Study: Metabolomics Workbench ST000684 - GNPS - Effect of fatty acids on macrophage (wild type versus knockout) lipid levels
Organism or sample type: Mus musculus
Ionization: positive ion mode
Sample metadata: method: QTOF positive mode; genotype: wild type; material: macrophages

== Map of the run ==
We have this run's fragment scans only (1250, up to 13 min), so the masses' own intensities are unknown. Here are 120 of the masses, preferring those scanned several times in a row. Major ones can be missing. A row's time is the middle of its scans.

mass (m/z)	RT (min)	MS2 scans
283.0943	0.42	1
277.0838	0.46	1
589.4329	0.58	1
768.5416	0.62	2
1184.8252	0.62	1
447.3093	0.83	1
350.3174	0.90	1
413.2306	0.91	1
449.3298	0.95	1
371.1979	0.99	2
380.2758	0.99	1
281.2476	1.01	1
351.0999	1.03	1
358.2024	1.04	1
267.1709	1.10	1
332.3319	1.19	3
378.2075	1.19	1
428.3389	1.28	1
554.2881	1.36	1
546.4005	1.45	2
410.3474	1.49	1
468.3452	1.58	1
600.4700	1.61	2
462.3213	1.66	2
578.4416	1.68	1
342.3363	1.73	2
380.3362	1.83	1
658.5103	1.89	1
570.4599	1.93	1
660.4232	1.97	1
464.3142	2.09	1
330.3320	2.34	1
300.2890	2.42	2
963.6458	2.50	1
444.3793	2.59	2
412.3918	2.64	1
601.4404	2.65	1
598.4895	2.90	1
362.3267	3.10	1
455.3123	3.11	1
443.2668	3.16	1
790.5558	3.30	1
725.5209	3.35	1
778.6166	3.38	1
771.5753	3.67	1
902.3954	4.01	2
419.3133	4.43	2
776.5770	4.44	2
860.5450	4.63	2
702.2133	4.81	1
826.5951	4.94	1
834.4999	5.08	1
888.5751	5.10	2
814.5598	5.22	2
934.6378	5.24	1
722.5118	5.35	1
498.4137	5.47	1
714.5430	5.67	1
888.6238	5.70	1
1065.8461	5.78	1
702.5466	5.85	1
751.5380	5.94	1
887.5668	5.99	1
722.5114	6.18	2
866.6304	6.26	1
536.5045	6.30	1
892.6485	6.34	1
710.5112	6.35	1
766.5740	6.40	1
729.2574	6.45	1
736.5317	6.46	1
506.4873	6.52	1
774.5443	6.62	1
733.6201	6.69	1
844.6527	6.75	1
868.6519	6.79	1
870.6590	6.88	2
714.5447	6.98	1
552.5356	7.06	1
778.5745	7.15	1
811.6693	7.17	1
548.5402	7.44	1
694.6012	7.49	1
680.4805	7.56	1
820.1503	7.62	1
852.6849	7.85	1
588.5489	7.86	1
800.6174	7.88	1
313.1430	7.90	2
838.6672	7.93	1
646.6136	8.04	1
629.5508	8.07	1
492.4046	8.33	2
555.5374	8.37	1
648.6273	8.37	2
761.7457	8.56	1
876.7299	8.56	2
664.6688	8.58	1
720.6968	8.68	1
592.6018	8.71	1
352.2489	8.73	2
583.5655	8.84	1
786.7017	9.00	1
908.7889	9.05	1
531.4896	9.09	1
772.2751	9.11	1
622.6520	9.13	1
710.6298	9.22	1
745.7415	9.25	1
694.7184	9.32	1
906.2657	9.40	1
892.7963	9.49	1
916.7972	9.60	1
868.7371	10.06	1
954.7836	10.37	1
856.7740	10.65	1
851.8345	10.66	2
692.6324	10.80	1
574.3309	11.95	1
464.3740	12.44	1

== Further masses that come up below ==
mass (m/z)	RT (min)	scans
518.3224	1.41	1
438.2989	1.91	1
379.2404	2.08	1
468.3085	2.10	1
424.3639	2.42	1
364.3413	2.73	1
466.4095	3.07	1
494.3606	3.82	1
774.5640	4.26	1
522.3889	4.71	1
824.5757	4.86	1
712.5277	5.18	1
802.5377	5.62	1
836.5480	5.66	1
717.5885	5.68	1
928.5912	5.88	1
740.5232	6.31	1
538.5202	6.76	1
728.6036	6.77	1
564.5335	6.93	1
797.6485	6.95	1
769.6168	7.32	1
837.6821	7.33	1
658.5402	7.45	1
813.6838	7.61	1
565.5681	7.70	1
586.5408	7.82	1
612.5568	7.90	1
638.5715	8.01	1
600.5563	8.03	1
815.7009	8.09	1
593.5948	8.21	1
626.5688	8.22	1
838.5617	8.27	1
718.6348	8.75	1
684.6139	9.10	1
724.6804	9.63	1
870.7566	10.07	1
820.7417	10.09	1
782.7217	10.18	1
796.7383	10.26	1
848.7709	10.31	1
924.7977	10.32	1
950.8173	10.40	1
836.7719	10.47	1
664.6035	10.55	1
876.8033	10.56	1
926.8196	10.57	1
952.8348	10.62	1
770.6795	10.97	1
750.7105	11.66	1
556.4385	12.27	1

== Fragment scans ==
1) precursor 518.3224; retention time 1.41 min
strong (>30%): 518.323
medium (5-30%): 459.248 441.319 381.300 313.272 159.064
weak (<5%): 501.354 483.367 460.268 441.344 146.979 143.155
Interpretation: Likely the lipid LPC 16:0 (C24H50NO7P, [M+Na]+). Confidence 0.75.
Peaks: m/z 518.323 C24H50NNaO7P+ precursor; m/z 459.248 C21H41NaO7P+ (C3H9N lost); m/z 381.300 C23H41O4+; m/z 313.272 C19H37O3+

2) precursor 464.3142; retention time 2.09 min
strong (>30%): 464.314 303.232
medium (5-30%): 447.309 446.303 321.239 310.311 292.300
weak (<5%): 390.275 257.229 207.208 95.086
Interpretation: Tentatively the lipid LPE O-18:2 (C23H46NO6P, [M+H]+). Confidence 0.54.
Peaks: m/z 464.314 C23H47NO6P+ precursor; m/z 446.303 C23H45NO5P+ (H2O lost); m/z 390.275 C20H41NO4P+ (C3H6O2 lost); m/z 310.311 C20H40NO+ (C3H7O5P lost); m/z 303.232 C20H31O2+; m/z 292.300 C20H38N+ (C3H9O6P lost); m/z 95.086 C7H11+

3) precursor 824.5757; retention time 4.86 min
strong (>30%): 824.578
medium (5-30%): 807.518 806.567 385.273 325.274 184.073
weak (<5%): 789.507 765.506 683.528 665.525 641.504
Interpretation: Tentatively the lipid PC 36:2;O (C44H84NO9P, [M+Na]+). Another ion of the same compound would help confirm this. Confidence 0.67.
Peaks: m/z 824.578 C44H84NNaO9P+ precursor; m/z 806.567 C44H82NNaO8P+ (H2O lost); m/z 765.506 C41H75NaO9P+ (C3H9N lost); m/z 385.273 C25H37O3+; m/z 325.274 C20H37O3+

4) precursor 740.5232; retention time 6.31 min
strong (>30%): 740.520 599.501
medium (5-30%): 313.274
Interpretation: phosphatidylethanolamine; PE 36:4; C41H74NO8P; [M+H]+.
Peaks: m/z 740.520 C41H75NO8P+ precursor; m/z 599.501 C39H67O4+ (C2H8NO4P lost); m/z 313.274 C19H37O3+

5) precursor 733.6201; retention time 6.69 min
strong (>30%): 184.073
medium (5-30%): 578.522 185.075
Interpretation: Lipid SM 36:0;O2 (C41H85N2O6P, [M+H]+); chains and positions are not fixed. Confidence 1.00.
Peaks: m/z 184.073 C5H15NO4P+

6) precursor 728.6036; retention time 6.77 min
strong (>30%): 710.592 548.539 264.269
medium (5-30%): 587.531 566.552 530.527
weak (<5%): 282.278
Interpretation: Level 3: HexCer 18:1;O2/18:0 | C42H81NO8 | [M+H]+.
Peaks: m/z 710.592 C42H80NO7+ (H2O lost); m/z 566.552 C36H72NO3+ (C6H10O5 lost); m/z 548.539 C36H70NO2+ (C6H12O6 lost); m/z 530.527 C36H68NO+ (C6H14O7 lost); m/z 264.269 C18H34N+

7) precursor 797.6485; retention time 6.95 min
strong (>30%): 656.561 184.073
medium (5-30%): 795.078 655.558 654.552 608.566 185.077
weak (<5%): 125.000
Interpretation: Likely the lipid SM 41:3;O2 (C46H89N2O6P, [M+H]+). Confidence 0.90.
Peaks: m/z 184.073 C5H15NO4P+

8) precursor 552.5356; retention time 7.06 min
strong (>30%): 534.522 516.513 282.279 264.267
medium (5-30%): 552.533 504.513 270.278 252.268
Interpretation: [M+H]+ of Cer 18:1;O2/17:0, C35H69NO3 (rule-based lipid annotation). Double-bond positions are not determined.
Peaks: m/z 552.533 C35H70NO3+ precursor; m/z 534.522 C35H68NO2+ (H2O lost); m/z 516.513 C35H66NO+ (2 H2O lost); m/z 504.513 C34H66NO+ (CH4O2 lost); m/z 282.279 C18H36NO+; m/z 270.278 C17H36NO+; m/z 264.267 C18H34N+; m/z 252.268 C17H34N+

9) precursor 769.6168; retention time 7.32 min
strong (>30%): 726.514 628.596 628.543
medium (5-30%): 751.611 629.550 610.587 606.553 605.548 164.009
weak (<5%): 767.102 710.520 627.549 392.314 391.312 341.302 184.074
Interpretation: Tentatively the lipid PE-Cer 42:3;O2 (C44H85N2O6P, [M+H]+). Confidence 0.54.
Peaks: m/z 751.611 C44H84N2O5P+ (H2O lost); m/z 628.543 C37H75NO4P+ (C7H11NO2 lost)

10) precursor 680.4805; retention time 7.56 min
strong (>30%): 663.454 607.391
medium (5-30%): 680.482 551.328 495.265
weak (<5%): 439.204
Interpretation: Tentatively Tris(2,4-di-tert-butylphenyl)phosphate, CC(C)(C)c1ccc(OP(=O)(Oc2ccc(C(C)(C)C)cc2C(C)(C)C)Oc2ccc(C(C)(C)C)cc2C(C)(C)C)c(C(C)(C)C)c1 (C42H63O4P, [M+NH4]+). Confidence 0.50. Class: Organic phosphoric acids and derivatives.
Peaks: m/z 680.482 C42H67NO4P+ precursor; m/z 663.454 C42H64O4P+ (NH3 lost); m/z 607.391 C38H56O4P+ (C4H11N lost); m/z 551.328 C34H48O4P+ (C8H19N lost); m/z 495.265 C30H40O4P+ (C12H27N lost); m/z 439.204 C26H32O4P+
Chance of each structure for C42H63O4P [M+NH4]+: Tris(2,4-di-tert-butylphenyl)phosphate, CC(C)(C)c1ccc(OP(=O)(Oc2ccc(C(C)(C)C)cc2C(C)(C)C)Oc2ccc(C(C)(C)C)cc2C(C)(C)C)c(C(C)(C)C)c1 (0.50); tris(3,5-ditert-butylphenyl) phosphate, CC(C)(C)c1cc(OP(=O)(Oc2cc(C(C)(C)C)cc(C(C)(C)C)c2)Oc2cc(C(C)(C)C)cc(C(C)(C)C)c2)cc(C(C)(C)C)c1 (0.04); other (0.46)

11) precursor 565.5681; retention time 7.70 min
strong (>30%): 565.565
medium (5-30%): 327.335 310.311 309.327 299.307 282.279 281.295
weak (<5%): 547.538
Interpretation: [M+H]+ of C36H72N2O2; probably N-[2-(hexadecanoylamino)ethyl]octadecanamide, CCCCCCCCCCCCCCCCCC(=O)NCCNC(=O)CCCCCCCCCCCCCCC or a near isomer. Confidence 0.73. Class: Fatty Acyls.
Peaks: m/z 565.565 C36H73N2O2+ precursor; m/z 327.335 C20H43N2O+; m/z 310.311 C20H40NO+; m/z 309.327 C20H41N2+; m/z 282.279 C18H36NO+; m/z 281.295 C18H37N2+

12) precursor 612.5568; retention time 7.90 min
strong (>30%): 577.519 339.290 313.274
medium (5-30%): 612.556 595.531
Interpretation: Level 3: DG 16:0_18:1 | C37H70O5 | [M+NH4]+.
Peaks: m/z 612.556 C37H74NO5+ precursor; m/z 595.531 C37H71O5+ (NH3 lost); m/z 577.519 C37H69O4+ (H2O + NH3 lost); m/z 339.290 C21H39O3+; m/z 313.274 C19H37O3+

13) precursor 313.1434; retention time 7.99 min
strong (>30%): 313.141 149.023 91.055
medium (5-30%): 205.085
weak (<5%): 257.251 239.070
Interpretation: [M+H]+ of C19H20O4; probably Benzyl butyl phthalate, CCCCOC(=O)c1ccccc1C(=O)OCc1ccccc1 or a near isomer. Confidence 0.81. Class: Benzene and substituted derivatives.
Peaks: m/z 313.141 C19H21O4+ precursor; m/z 239.070 C15H11O3+ (C4H10O lost); m/z 205.085 C12H13O3+ (C7H8O lost); m/z 149.023 C8H5O3+ (C11H16O lost); m/z 91.055 C7H7+
Chance of each structure for C19H20O4 [M+H]+: Benzyl butyl phthalate, CCCCOC(=O)c1ccccc1C(=O)OCc1ccccc1 (0.45); other (0.55)

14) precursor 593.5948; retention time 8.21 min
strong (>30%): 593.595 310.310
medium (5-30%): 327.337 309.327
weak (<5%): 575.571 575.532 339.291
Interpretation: Tentatively CCCCCCCCCCCCCCCCCC(=O)NCCNC(=O)CCCCCCCCCCCCCCCCC or a related isomer (C38H76N2O2, [M+H]+). Confidence 0.61. Class: Fatty Acyls.
Peaks: m/z 593.595 C38H77N2O2+ precursor; m/z 327.337 C20H43N2O+; m/z 310.310 C20H40NO+; m/z 309.327 C20H41N2+

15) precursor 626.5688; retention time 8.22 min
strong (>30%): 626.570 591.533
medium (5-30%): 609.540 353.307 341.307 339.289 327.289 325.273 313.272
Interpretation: Level 3: DG 35:1 | C38H72O5 | [M+NH4]+.
Peaks: m/z 626.570 C38H76NO5+ precursor; m/z 591.533 C38H71O4+ (H2O + NH3 lost); m/z 341.307 C24H39N+•; m/z 339.289 C21H39O3+; m/z 327.289 C20H39O3+; m/z 325.273 C20H37O3+; m/z 313.272 C19H37O3+

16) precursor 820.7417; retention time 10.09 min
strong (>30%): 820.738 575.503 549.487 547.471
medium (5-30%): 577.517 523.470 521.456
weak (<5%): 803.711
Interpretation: triacylglycerol; TG 48:2; C51H94O6; [M+NH4]+.
Peaks: m/z 820.738 C51H98NO6+ precursor; m/z 803.711 C51H95O6+ (NH3 lost); m/z 577.517 C37H69O4+; m/z 575.503 C37H67O4+; m/z 549.487 C35H65O4+; m/z 547.471 C35H63O4+; m/z 523.470 C33H63O4+; m/z 521.456 C33H61O4+

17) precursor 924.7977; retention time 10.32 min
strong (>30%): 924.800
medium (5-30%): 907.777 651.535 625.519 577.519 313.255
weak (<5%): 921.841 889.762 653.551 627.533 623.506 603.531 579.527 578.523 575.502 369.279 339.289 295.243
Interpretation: [M+NH4]+ of TG 56:6, C59H102O6 (rule-based lipid annotation). Sum composition; the individual chains are not resolved.
Peaks: m/z 924.800 C59H106NO6+ precursor; m/z 907.777 C59H103O6+ (NH3 lost); m/z 889.762 C59H101O5+ (H2O + NH3 lost); m/z 653.551 C43H73O4+; m/z 651.535 C43H71O4+; m/z 627.533 C41H71O4+; m/z 625.519 C41H69O4+; m/z 623.506 C41H67O4+; m/z 603.531 C39H71O4+; m/z 577.519 C37H69O4+; m/z 575.502 C37H67O4+; m/z 339.289 C21H39O3+; m/z 295.243 C22H31+

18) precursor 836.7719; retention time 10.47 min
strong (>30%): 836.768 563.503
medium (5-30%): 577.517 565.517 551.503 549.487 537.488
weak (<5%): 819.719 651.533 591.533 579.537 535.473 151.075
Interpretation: [M+NH4]+ of TG 49:1, C52H98O6 (rule-based lipid annotation).
Peaks: m/z 836.768 C52H102NO6+ precursor; m/z 591.533 C38H71O4+; m/z 579.537 C37H71O4+; m/z 577.517 C37H69O4+; m/z 565.517 C36H69O4+; m/z 563.503 C36H67O4+; m/z 551.503 C35H67O4+; m/z 549.487 C35H65O4+; m/z 537.488 C34H65O4+; m/z 535.473 C34H63O4+

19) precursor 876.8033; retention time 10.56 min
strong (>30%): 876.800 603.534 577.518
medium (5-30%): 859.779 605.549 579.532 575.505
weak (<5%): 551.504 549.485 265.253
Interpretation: Level 3: TG 52:2 | C55H102O6 | [M+NH4]+. Only the total of carbons and double bonds is known.
Peaks: m/z 876.800 C55H106NO6+ precursor; m/z 859.779 C55H103O6+ (NH3 lost); m/z 605.549 C39H73O4+; m/z 603.534 C39H71O4+; m/z 579.532 C37H71O4+; m/z 577.518 C37H69O4+; m/z 575.505 C37H67O4+; m/z 265.253 C18H33O+

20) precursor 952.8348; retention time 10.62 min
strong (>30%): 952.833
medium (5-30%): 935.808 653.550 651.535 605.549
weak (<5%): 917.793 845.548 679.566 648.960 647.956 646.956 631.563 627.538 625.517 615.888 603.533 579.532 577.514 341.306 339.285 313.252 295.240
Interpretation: triacylglycerol; TG 58:6; C61H106O6; [M+NH4]+. Sum composition; the individual chains are not resolved.
Peaks: m/z 952.833 C61H110NO6+ precursor; m/z 935.808 C61H107O6+ (NH3 lost); m/z 917.793 C61H105O5+ (H2O + NH3 lost); m/z 679.566 C45H75O4+; m/z 653.550 C43H73O4+; m/z 651.535 C43H71O4+; m/z 631.563 C41H75O4+; m/z 625.517 C41H69O4+; m/z 605.549 C39H73O4+; m/z 603.533 C39H71O4+; m/z 579.532 C37H71O4+; m/z 341.306 C21H41O3+; m/z 313.252 C22H33O+; m/z 295.240 C22H31+

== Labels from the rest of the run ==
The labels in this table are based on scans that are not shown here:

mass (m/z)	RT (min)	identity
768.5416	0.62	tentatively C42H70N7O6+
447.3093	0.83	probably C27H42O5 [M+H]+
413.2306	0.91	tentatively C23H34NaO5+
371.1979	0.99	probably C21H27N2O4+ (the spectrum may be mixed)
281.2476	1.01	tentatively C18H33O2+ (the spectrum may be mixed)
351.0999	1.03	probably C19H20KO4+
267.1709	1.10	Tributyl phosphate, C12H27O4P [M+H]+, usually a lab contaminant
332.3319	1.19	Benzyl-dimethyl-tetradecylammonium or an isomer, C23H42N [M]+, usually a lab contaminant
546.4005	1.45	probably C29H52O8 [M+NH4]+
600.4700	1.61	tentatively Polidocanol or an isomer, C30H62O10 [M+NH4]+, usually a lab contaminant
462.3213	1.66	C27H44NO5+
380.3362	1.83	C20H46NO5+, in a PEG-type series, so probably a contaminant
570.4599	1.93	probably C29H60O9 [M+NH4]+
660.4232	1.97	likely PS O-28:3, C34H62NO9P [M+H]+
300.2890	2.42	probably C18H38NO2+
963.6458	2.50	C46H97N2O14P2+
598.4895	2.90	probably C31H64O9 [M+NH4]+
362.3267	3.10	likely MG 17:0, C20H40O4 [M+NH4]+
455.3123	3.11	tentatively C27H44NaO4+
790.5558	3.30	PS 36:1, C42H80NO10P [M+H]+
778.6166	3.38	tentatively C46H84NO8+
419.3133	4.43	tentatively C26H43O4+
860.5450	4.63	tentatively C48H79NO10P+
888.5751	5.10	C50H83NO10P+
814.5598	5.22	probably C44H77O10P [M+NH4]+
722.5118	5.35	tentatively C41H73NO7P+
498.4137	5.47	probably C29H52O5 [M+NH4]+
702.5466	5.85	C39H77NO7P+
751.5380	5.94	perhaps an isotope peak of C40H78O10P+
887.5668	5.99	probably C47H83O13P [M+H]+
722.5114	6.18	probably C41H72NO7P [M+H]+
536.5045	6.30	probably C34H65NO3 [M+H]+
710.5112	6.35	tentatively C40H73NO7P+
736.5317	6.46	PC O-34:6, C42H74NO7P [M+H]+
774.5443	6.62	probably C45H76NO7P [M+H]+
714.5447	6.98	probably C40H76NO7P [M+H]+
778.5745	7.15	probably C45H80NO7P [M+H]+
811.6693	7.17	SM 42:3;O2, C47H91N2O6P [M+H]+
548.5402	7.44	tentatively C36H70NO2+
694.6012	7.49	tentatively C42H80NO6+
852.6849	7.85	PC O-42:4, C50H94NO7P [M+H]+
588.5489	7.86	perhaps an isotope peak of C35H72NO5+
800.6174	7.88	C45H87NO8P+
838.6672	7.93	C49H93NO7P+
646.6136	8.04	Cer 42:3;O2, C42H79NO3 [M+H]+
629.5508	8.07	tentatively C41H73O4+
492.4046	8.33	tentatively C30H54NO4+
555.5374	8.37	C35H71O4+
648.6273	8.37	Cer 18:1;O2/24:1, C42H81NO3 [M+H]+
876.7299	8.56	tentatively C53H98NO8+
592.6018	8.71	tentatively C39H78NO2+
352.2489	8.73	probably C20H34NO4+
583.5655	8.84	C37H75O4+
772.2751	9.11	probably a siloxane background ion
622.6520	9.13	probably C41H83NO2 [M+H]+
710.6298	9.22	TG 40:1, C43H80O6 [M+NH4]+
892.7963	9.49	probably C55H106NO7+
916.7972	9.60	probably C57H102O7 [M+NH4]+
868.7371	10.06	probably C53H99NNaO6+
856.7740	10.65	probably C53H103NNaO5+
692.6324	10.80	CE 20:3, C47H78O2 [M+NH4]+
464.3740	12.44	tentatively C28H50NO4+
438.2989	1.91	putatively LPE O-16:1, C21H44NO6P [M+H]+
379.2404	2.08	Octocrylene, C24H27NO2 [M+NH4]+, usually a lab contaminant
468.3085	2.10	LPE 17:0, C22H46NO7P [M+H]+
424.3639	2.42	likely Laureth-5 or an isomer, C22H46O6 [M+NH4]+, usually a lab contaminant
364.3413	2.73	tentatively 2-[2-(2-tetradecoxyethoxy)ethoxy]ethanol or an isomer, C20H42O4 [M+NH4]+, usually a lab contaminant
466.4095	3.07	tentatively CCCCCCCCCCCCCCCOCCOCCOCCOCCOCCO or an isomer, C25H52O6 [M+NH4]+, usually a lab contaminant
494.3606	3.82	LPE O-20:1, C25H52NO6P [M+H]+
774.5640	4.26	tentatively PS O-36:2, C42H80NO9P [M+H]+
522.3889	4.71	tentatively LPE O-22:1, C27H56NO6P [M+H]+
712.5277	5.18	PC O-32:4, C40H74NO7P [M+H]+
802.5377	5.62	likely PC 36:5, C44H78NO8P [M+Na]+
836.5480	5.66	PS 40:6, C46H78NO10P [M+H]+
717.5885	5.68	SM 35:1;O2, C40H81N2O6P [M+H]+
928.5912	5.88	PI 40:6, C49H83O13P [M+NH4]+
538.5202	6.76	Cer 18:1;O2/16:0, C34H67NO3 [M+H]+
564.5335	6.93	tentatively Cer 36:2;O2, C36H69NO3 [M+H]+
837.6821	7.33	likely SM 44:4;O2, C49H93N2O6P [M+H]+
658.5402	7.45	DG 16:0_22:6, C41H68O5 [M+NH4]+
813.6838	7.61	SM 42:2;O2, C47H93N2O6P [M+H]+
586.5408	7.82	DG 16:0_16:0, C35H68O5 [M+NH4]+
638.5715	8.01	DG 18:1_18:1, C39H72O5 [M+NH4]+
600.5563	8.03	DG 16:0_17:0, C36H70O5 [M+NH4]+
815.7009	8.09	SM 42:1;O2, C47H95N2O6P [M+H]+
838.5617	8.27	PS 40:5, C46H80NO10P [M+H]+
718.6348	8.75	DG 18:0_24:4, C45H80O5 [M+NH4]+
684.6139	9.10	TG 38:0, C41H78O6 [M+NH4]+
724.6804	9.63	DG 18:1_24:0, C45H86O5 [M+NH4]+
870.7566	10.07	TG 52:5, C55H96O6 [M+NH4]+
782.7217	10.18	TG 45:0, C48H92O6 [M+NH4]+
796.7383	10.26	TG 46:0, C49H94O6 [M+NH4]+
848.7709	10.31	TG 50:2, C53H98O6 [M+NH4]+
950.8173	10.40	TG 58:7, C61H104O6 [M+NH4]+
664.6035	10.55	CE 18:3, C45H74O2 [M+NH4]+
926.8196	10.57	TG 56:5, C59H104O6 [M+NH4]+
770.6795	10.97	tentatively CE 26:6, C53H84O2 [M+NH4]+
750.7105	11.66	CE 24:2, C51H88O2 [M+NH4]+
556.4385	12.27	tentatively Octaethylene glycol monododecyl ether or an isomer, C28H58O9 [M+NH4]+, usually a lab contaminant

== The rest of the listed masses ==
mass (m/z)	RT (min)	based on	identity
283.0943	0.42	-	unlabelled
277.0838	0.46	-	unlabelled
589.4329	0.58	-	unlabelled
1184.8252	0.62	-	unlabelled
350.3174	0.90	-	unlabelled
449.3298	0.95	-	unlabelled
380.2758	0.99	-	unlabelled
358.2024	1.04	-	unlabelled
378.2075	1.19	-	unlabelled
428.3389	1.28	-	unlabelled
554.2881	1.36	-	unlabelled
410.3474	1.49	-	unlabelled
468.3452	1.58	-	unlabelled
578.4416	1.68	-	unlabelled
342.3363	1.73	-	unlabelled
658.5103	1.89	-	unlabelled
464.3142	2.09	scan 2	tentatively LPE O-18:2, C23H46NO6P [M+H]+
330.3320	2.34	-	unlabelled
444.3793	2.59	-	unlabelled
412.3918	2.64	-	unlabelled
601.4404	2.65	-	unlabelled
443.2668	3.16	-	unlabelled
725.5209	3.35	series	probably a PEG-type polymer or detergent, one of a series with steps of C2H4O
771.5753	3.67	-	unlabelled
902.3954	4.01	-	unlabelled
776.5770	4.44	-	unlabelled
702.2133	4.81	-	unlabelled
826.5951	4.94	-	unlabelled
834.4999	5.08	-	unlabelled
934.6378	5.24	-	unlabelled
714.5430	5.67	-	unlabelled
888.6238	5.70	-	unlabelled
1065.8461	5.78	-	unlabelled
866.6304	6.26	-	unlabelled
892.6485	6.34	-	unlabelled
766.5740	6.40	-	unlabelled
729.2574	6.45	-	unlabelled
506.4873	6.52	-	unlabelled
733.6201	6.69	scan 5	SM 36:0;O2, C41H85N2O6P [M+H]+
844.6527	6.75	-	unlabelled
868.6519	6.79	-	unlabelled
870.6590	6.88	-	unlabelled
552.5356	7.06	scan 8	Cer 18:1;O2/17:0, C35H69NO3 [M+H]+
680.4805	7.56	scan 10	tentatively Tris(2,4-di-tert-butylphenyl)phosphate, C42H63O4P [M+NH4]+, usually a lab contaminant
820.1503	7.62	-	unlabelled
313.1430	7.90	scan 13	likely Benzyl butyl phthalate or an isomer, C19H20O4 [M+H]+, usually a lab contaminant
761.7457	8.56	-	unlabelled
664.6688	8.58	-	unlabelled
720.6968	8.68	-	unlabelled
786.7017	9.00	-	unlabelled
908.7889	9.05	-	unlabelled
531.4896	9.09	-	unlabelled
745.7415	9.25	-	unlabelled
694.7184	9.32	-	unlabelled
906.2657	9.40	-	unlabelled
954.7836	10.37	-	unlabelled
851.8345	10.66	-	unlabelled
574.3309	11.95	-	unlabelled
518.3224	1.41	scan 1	likely LPC 16:0, C24H50NO7P [M+Na]+
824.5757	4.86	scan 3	tentatively PC 36:2;O, C44H84NO9P [M+Na]+
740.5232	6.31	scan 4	PE 36:4, C41H74NO8P [M+H]+
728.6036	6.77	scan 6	HexCer 18:1;O2/18:0, C42H81NO8 [M+H]+
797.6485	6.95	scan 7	likely SM 41:3;O2, C46H89N2O6P [M+H]+
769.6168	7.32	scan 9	tentatively PE-Cer 42:3;O2, C44H85N2O6P [M+H]+
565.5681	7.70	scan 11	likely N-[2-(hexadecanoylamino)ethyl]octadecanamide or an isomer, C36H72N2O2 [M+H]+, usually a lab contaminant
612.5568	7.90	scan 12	DG 16:0_18:1, C37H70O5 [M+NH4]+
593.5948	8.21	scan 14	tentatively CCCCCCCCCCCCCCCCCC(=O)NCCNC(=O)CCCCCCCCCCCCCCCCC or an isomer, C38H76N2O2 [M+H]+, usually a lab contaminant
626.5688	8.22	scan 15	DG 35:1, C38H72O5 [M+NH4]+
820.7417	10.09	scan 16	TG 48:2, C51H94O6 [M+NH4]+
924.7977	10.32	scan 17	TG 56:6, C59H102O6 [M+NH4]+
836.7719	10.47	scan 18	TG 49:1, C52H98O6 [M+NH4]+
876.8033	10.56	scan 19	TG 52:2, C55H102O6 [M+NH4]+
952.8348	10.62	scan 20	TG 58:6, C61H106O6 [M+NH4]+

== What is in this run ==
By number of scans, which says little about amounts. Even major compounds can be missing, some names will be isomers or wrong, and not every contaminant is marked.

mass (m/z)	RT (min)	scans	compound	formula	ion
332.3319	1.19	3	Benzyl-dimethyl-tetradecylammonium or an isomer, usually a lab contaminant	C23H42N	[M]+
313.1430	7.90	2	likely Benzyl butyl phthalate or an isomer, usually a lab contaminant	C19H20O4	[M+H]+
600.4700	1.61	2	tentatively Polidocanol or an isomer, usually a lab contaminant	C30H62O10	[M+NH4]+
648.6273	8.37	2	Cer 18:1;O2/24:1	C42H81NO3	[M+H]+
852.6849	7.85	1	PC O-42:4	C50H94NO7P	[M+H]+
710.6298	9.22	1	TG 40:1	C43H80O6	[M+NH4]+
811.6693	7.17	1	SM 42:3;O2	C47H91N2O6P	[M+H]+
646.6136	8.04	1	Cer 42:3;O2	C42H79NO3	[M+H]+
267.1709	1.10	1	Tributyl phosphate, usually a lab contaminant	C12H27O4P	[M+H]+
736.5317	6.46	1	PC O-34:6	C42H74NO7P	[M+H]+
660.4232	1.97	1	likely PS O-28:3	C34H62NO9P	[M+H]+
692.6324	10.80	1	CE 20:3	C47H78O2	[M+NH4]+
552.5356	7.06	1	Cer 18:1;O2/17:0	C35H69NO3	[M+H]+
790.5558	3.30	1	PS 36:1	C42H80NO10P	[M+H]+
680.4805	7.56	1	tentatively Tris(2,4-di-tert-butylphenyl)phosphate, usually a lab contaminant	C42H63O4P	[M+NH4]+
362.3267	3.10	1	likely MG 17:0	C20H40O4	[M+NH4]+
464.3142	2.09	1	tentatively LPE O-18:2	C23H46NO6P	[M+H]+
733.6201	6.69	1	SM 36:0;O2	C41H85N2O6P	[M+H]+
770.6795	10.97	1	tentatively CE 26:6	C53H84O2	[M+NH4]+
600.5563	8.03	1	DG 16:0_17:0	C36H70O5	[M+NH4]+
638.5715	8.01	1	DG 18:1_18:1	C39H72O5	[M+NH4]+
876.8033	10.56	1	TG 52:2	C55H102O6	[M+NH4]+
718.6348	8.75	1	DG 18:0_24:4	C45H80O5	[M+NH4]+
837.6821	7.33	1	likely SM 44:4;O2	C49H93N2O6P	[M+H]+
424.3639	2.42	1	likely Laureth-5 or an isomer, usually a lab contaminant	C22H46O6	[M+NH4]+
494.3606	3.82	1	LPE O-20:1	C25H52NO6P	[M+H]+
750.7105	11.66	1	CE 24:2	C51H88O2	[M+NH4]+
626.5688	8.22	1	DG 35:1	C38H72O5	[M+NH4]+
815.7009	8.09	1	SM 42:1;O2	C47H95N2O6P	[M+H]+
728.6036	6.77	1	HexCer 18:1;O2/18:0	C42H81NO8	[M+H]+
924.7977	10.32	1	TG 56:6	C59H102O6	[M+NH4]+
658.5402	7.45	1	DG 16:0_22:6	C41H68O5	[M+NH4]+
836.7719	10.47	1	TG 49:1	C52H98O6	[M+NH4]+
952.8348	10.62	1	TG 58:6	C61H106O6	[M+NH4]+
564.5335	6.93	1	tentatively Cer 36:2;O2	C36H69NO3	[M+H]+
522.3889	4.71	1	tentatively LPE O-22:1	C27H56NO6P	[M+H]+
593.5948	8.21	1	tentatively CCCCCCCCCCCCCCCCCC(=O)NCCNC(=O)CCCCCCCCCCCCCCCCC or an isomer, usually a lab contaminant	C38H76N2O2	[M+H]+
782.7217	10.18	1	TG 45:0	C48H92O6	[M+NH4]+
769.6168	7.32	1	tentatively PE-Cer 42:3;O2	C44H85N2O6P	[M+H]+
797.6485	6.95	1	likely SM 41:3;O2	C46H89N2O6P	[M+H]+
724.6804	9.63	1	DG 18:1_24:0	C45H86O5	[M+NH4]+
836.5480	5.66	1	PS 40:6	C46H78NO10P	[M+H]+
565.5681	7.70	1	likely N-[2-(hexadecanoylamino)ethyl]octadecanamide or an isomer, usually a lab contaminant	C36H72N2O2	[M+H]+
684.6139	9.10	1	TG 38:0	C41H78O6	[M+NH4]+
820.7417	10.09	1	TG 48:2	C51H94O6	[M+NH4]+
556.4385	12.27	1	tentatively Octaethylene glycol monododecyl ether or an isomer, usually a lab contaminant	C28H58O9	[M+NH4]+
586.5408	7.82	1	DG 16:0_16:0	C35H68O5	[M+NH4]+
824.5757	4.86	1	tentatively PC 36:2;O	C44H84NO9P	[M+Na]+
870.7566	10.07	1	TG 52:5	C55H96O6	[M+NH4]+
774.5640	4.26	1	tentatively PS O-36:2	C42H80NO9P	[M+H]+
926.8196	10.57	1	TG 56:5	C59H104O6	[M+NH4]+
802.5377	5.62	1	likely PC 36:5	C44H78NO8P	[M+Na]+
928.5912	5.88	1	PI 40:6	C49H83O13P	[M+NH4]+
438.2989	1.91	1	putatively LPE O-16:1	C21H44NO6P	[M+H]+
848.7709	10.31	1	TG 50:2	C53H98O6	[M+NH4]+
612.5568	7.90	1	DG 16:0_18:1	C37H70O5	[M+NH4]+
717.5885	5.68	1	SM 35:1;O2	C40H81N2O6P	[M+H]+
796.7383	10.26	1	TG 46:0	C49H94O6	[M+NH4]+
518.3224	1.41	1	likely LPC 16:0	C24H50NO7P	[M+Na]+
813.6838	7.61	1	SM 42:2;O2	C47H93N2O6P	[M+H]+
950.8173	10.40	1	TG 58:7	C61H104O6	[M+NH4]+
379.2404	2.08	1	Octocrylene, usually a lab contaminant	C24H27NO2	[M+NH4]+
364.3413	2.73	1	tentatively 2-[2-(2-tetradecoxyethoxy)ethoxy]ethanol or an isomer, usually a lab contaminant	C20H42O4	[M+NH4]+
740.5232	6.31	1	PE 36:4	C41H74NO8P	[M+H]+
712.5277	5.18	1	PC O-32:4	C40H74NO7P	[M+H]+
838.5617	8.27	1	PS 40:5	C46H80NO10P	[M+H]+
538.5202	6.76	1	Cer 18:1;O2/16:0	C34H67NO3	[M+H]+
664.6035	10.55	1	CE 18:3	C45H74O2	[M+NH4]+
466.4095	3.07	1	tentatively CCCCCCCCCCCCCCCOCCOCCOCCOCCOCCO or an isomer, usually a lab contaminant	C25H52O6	[M+NH4]+
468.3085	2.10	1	LPE 17:0	C22H46NO7P	[M+H]+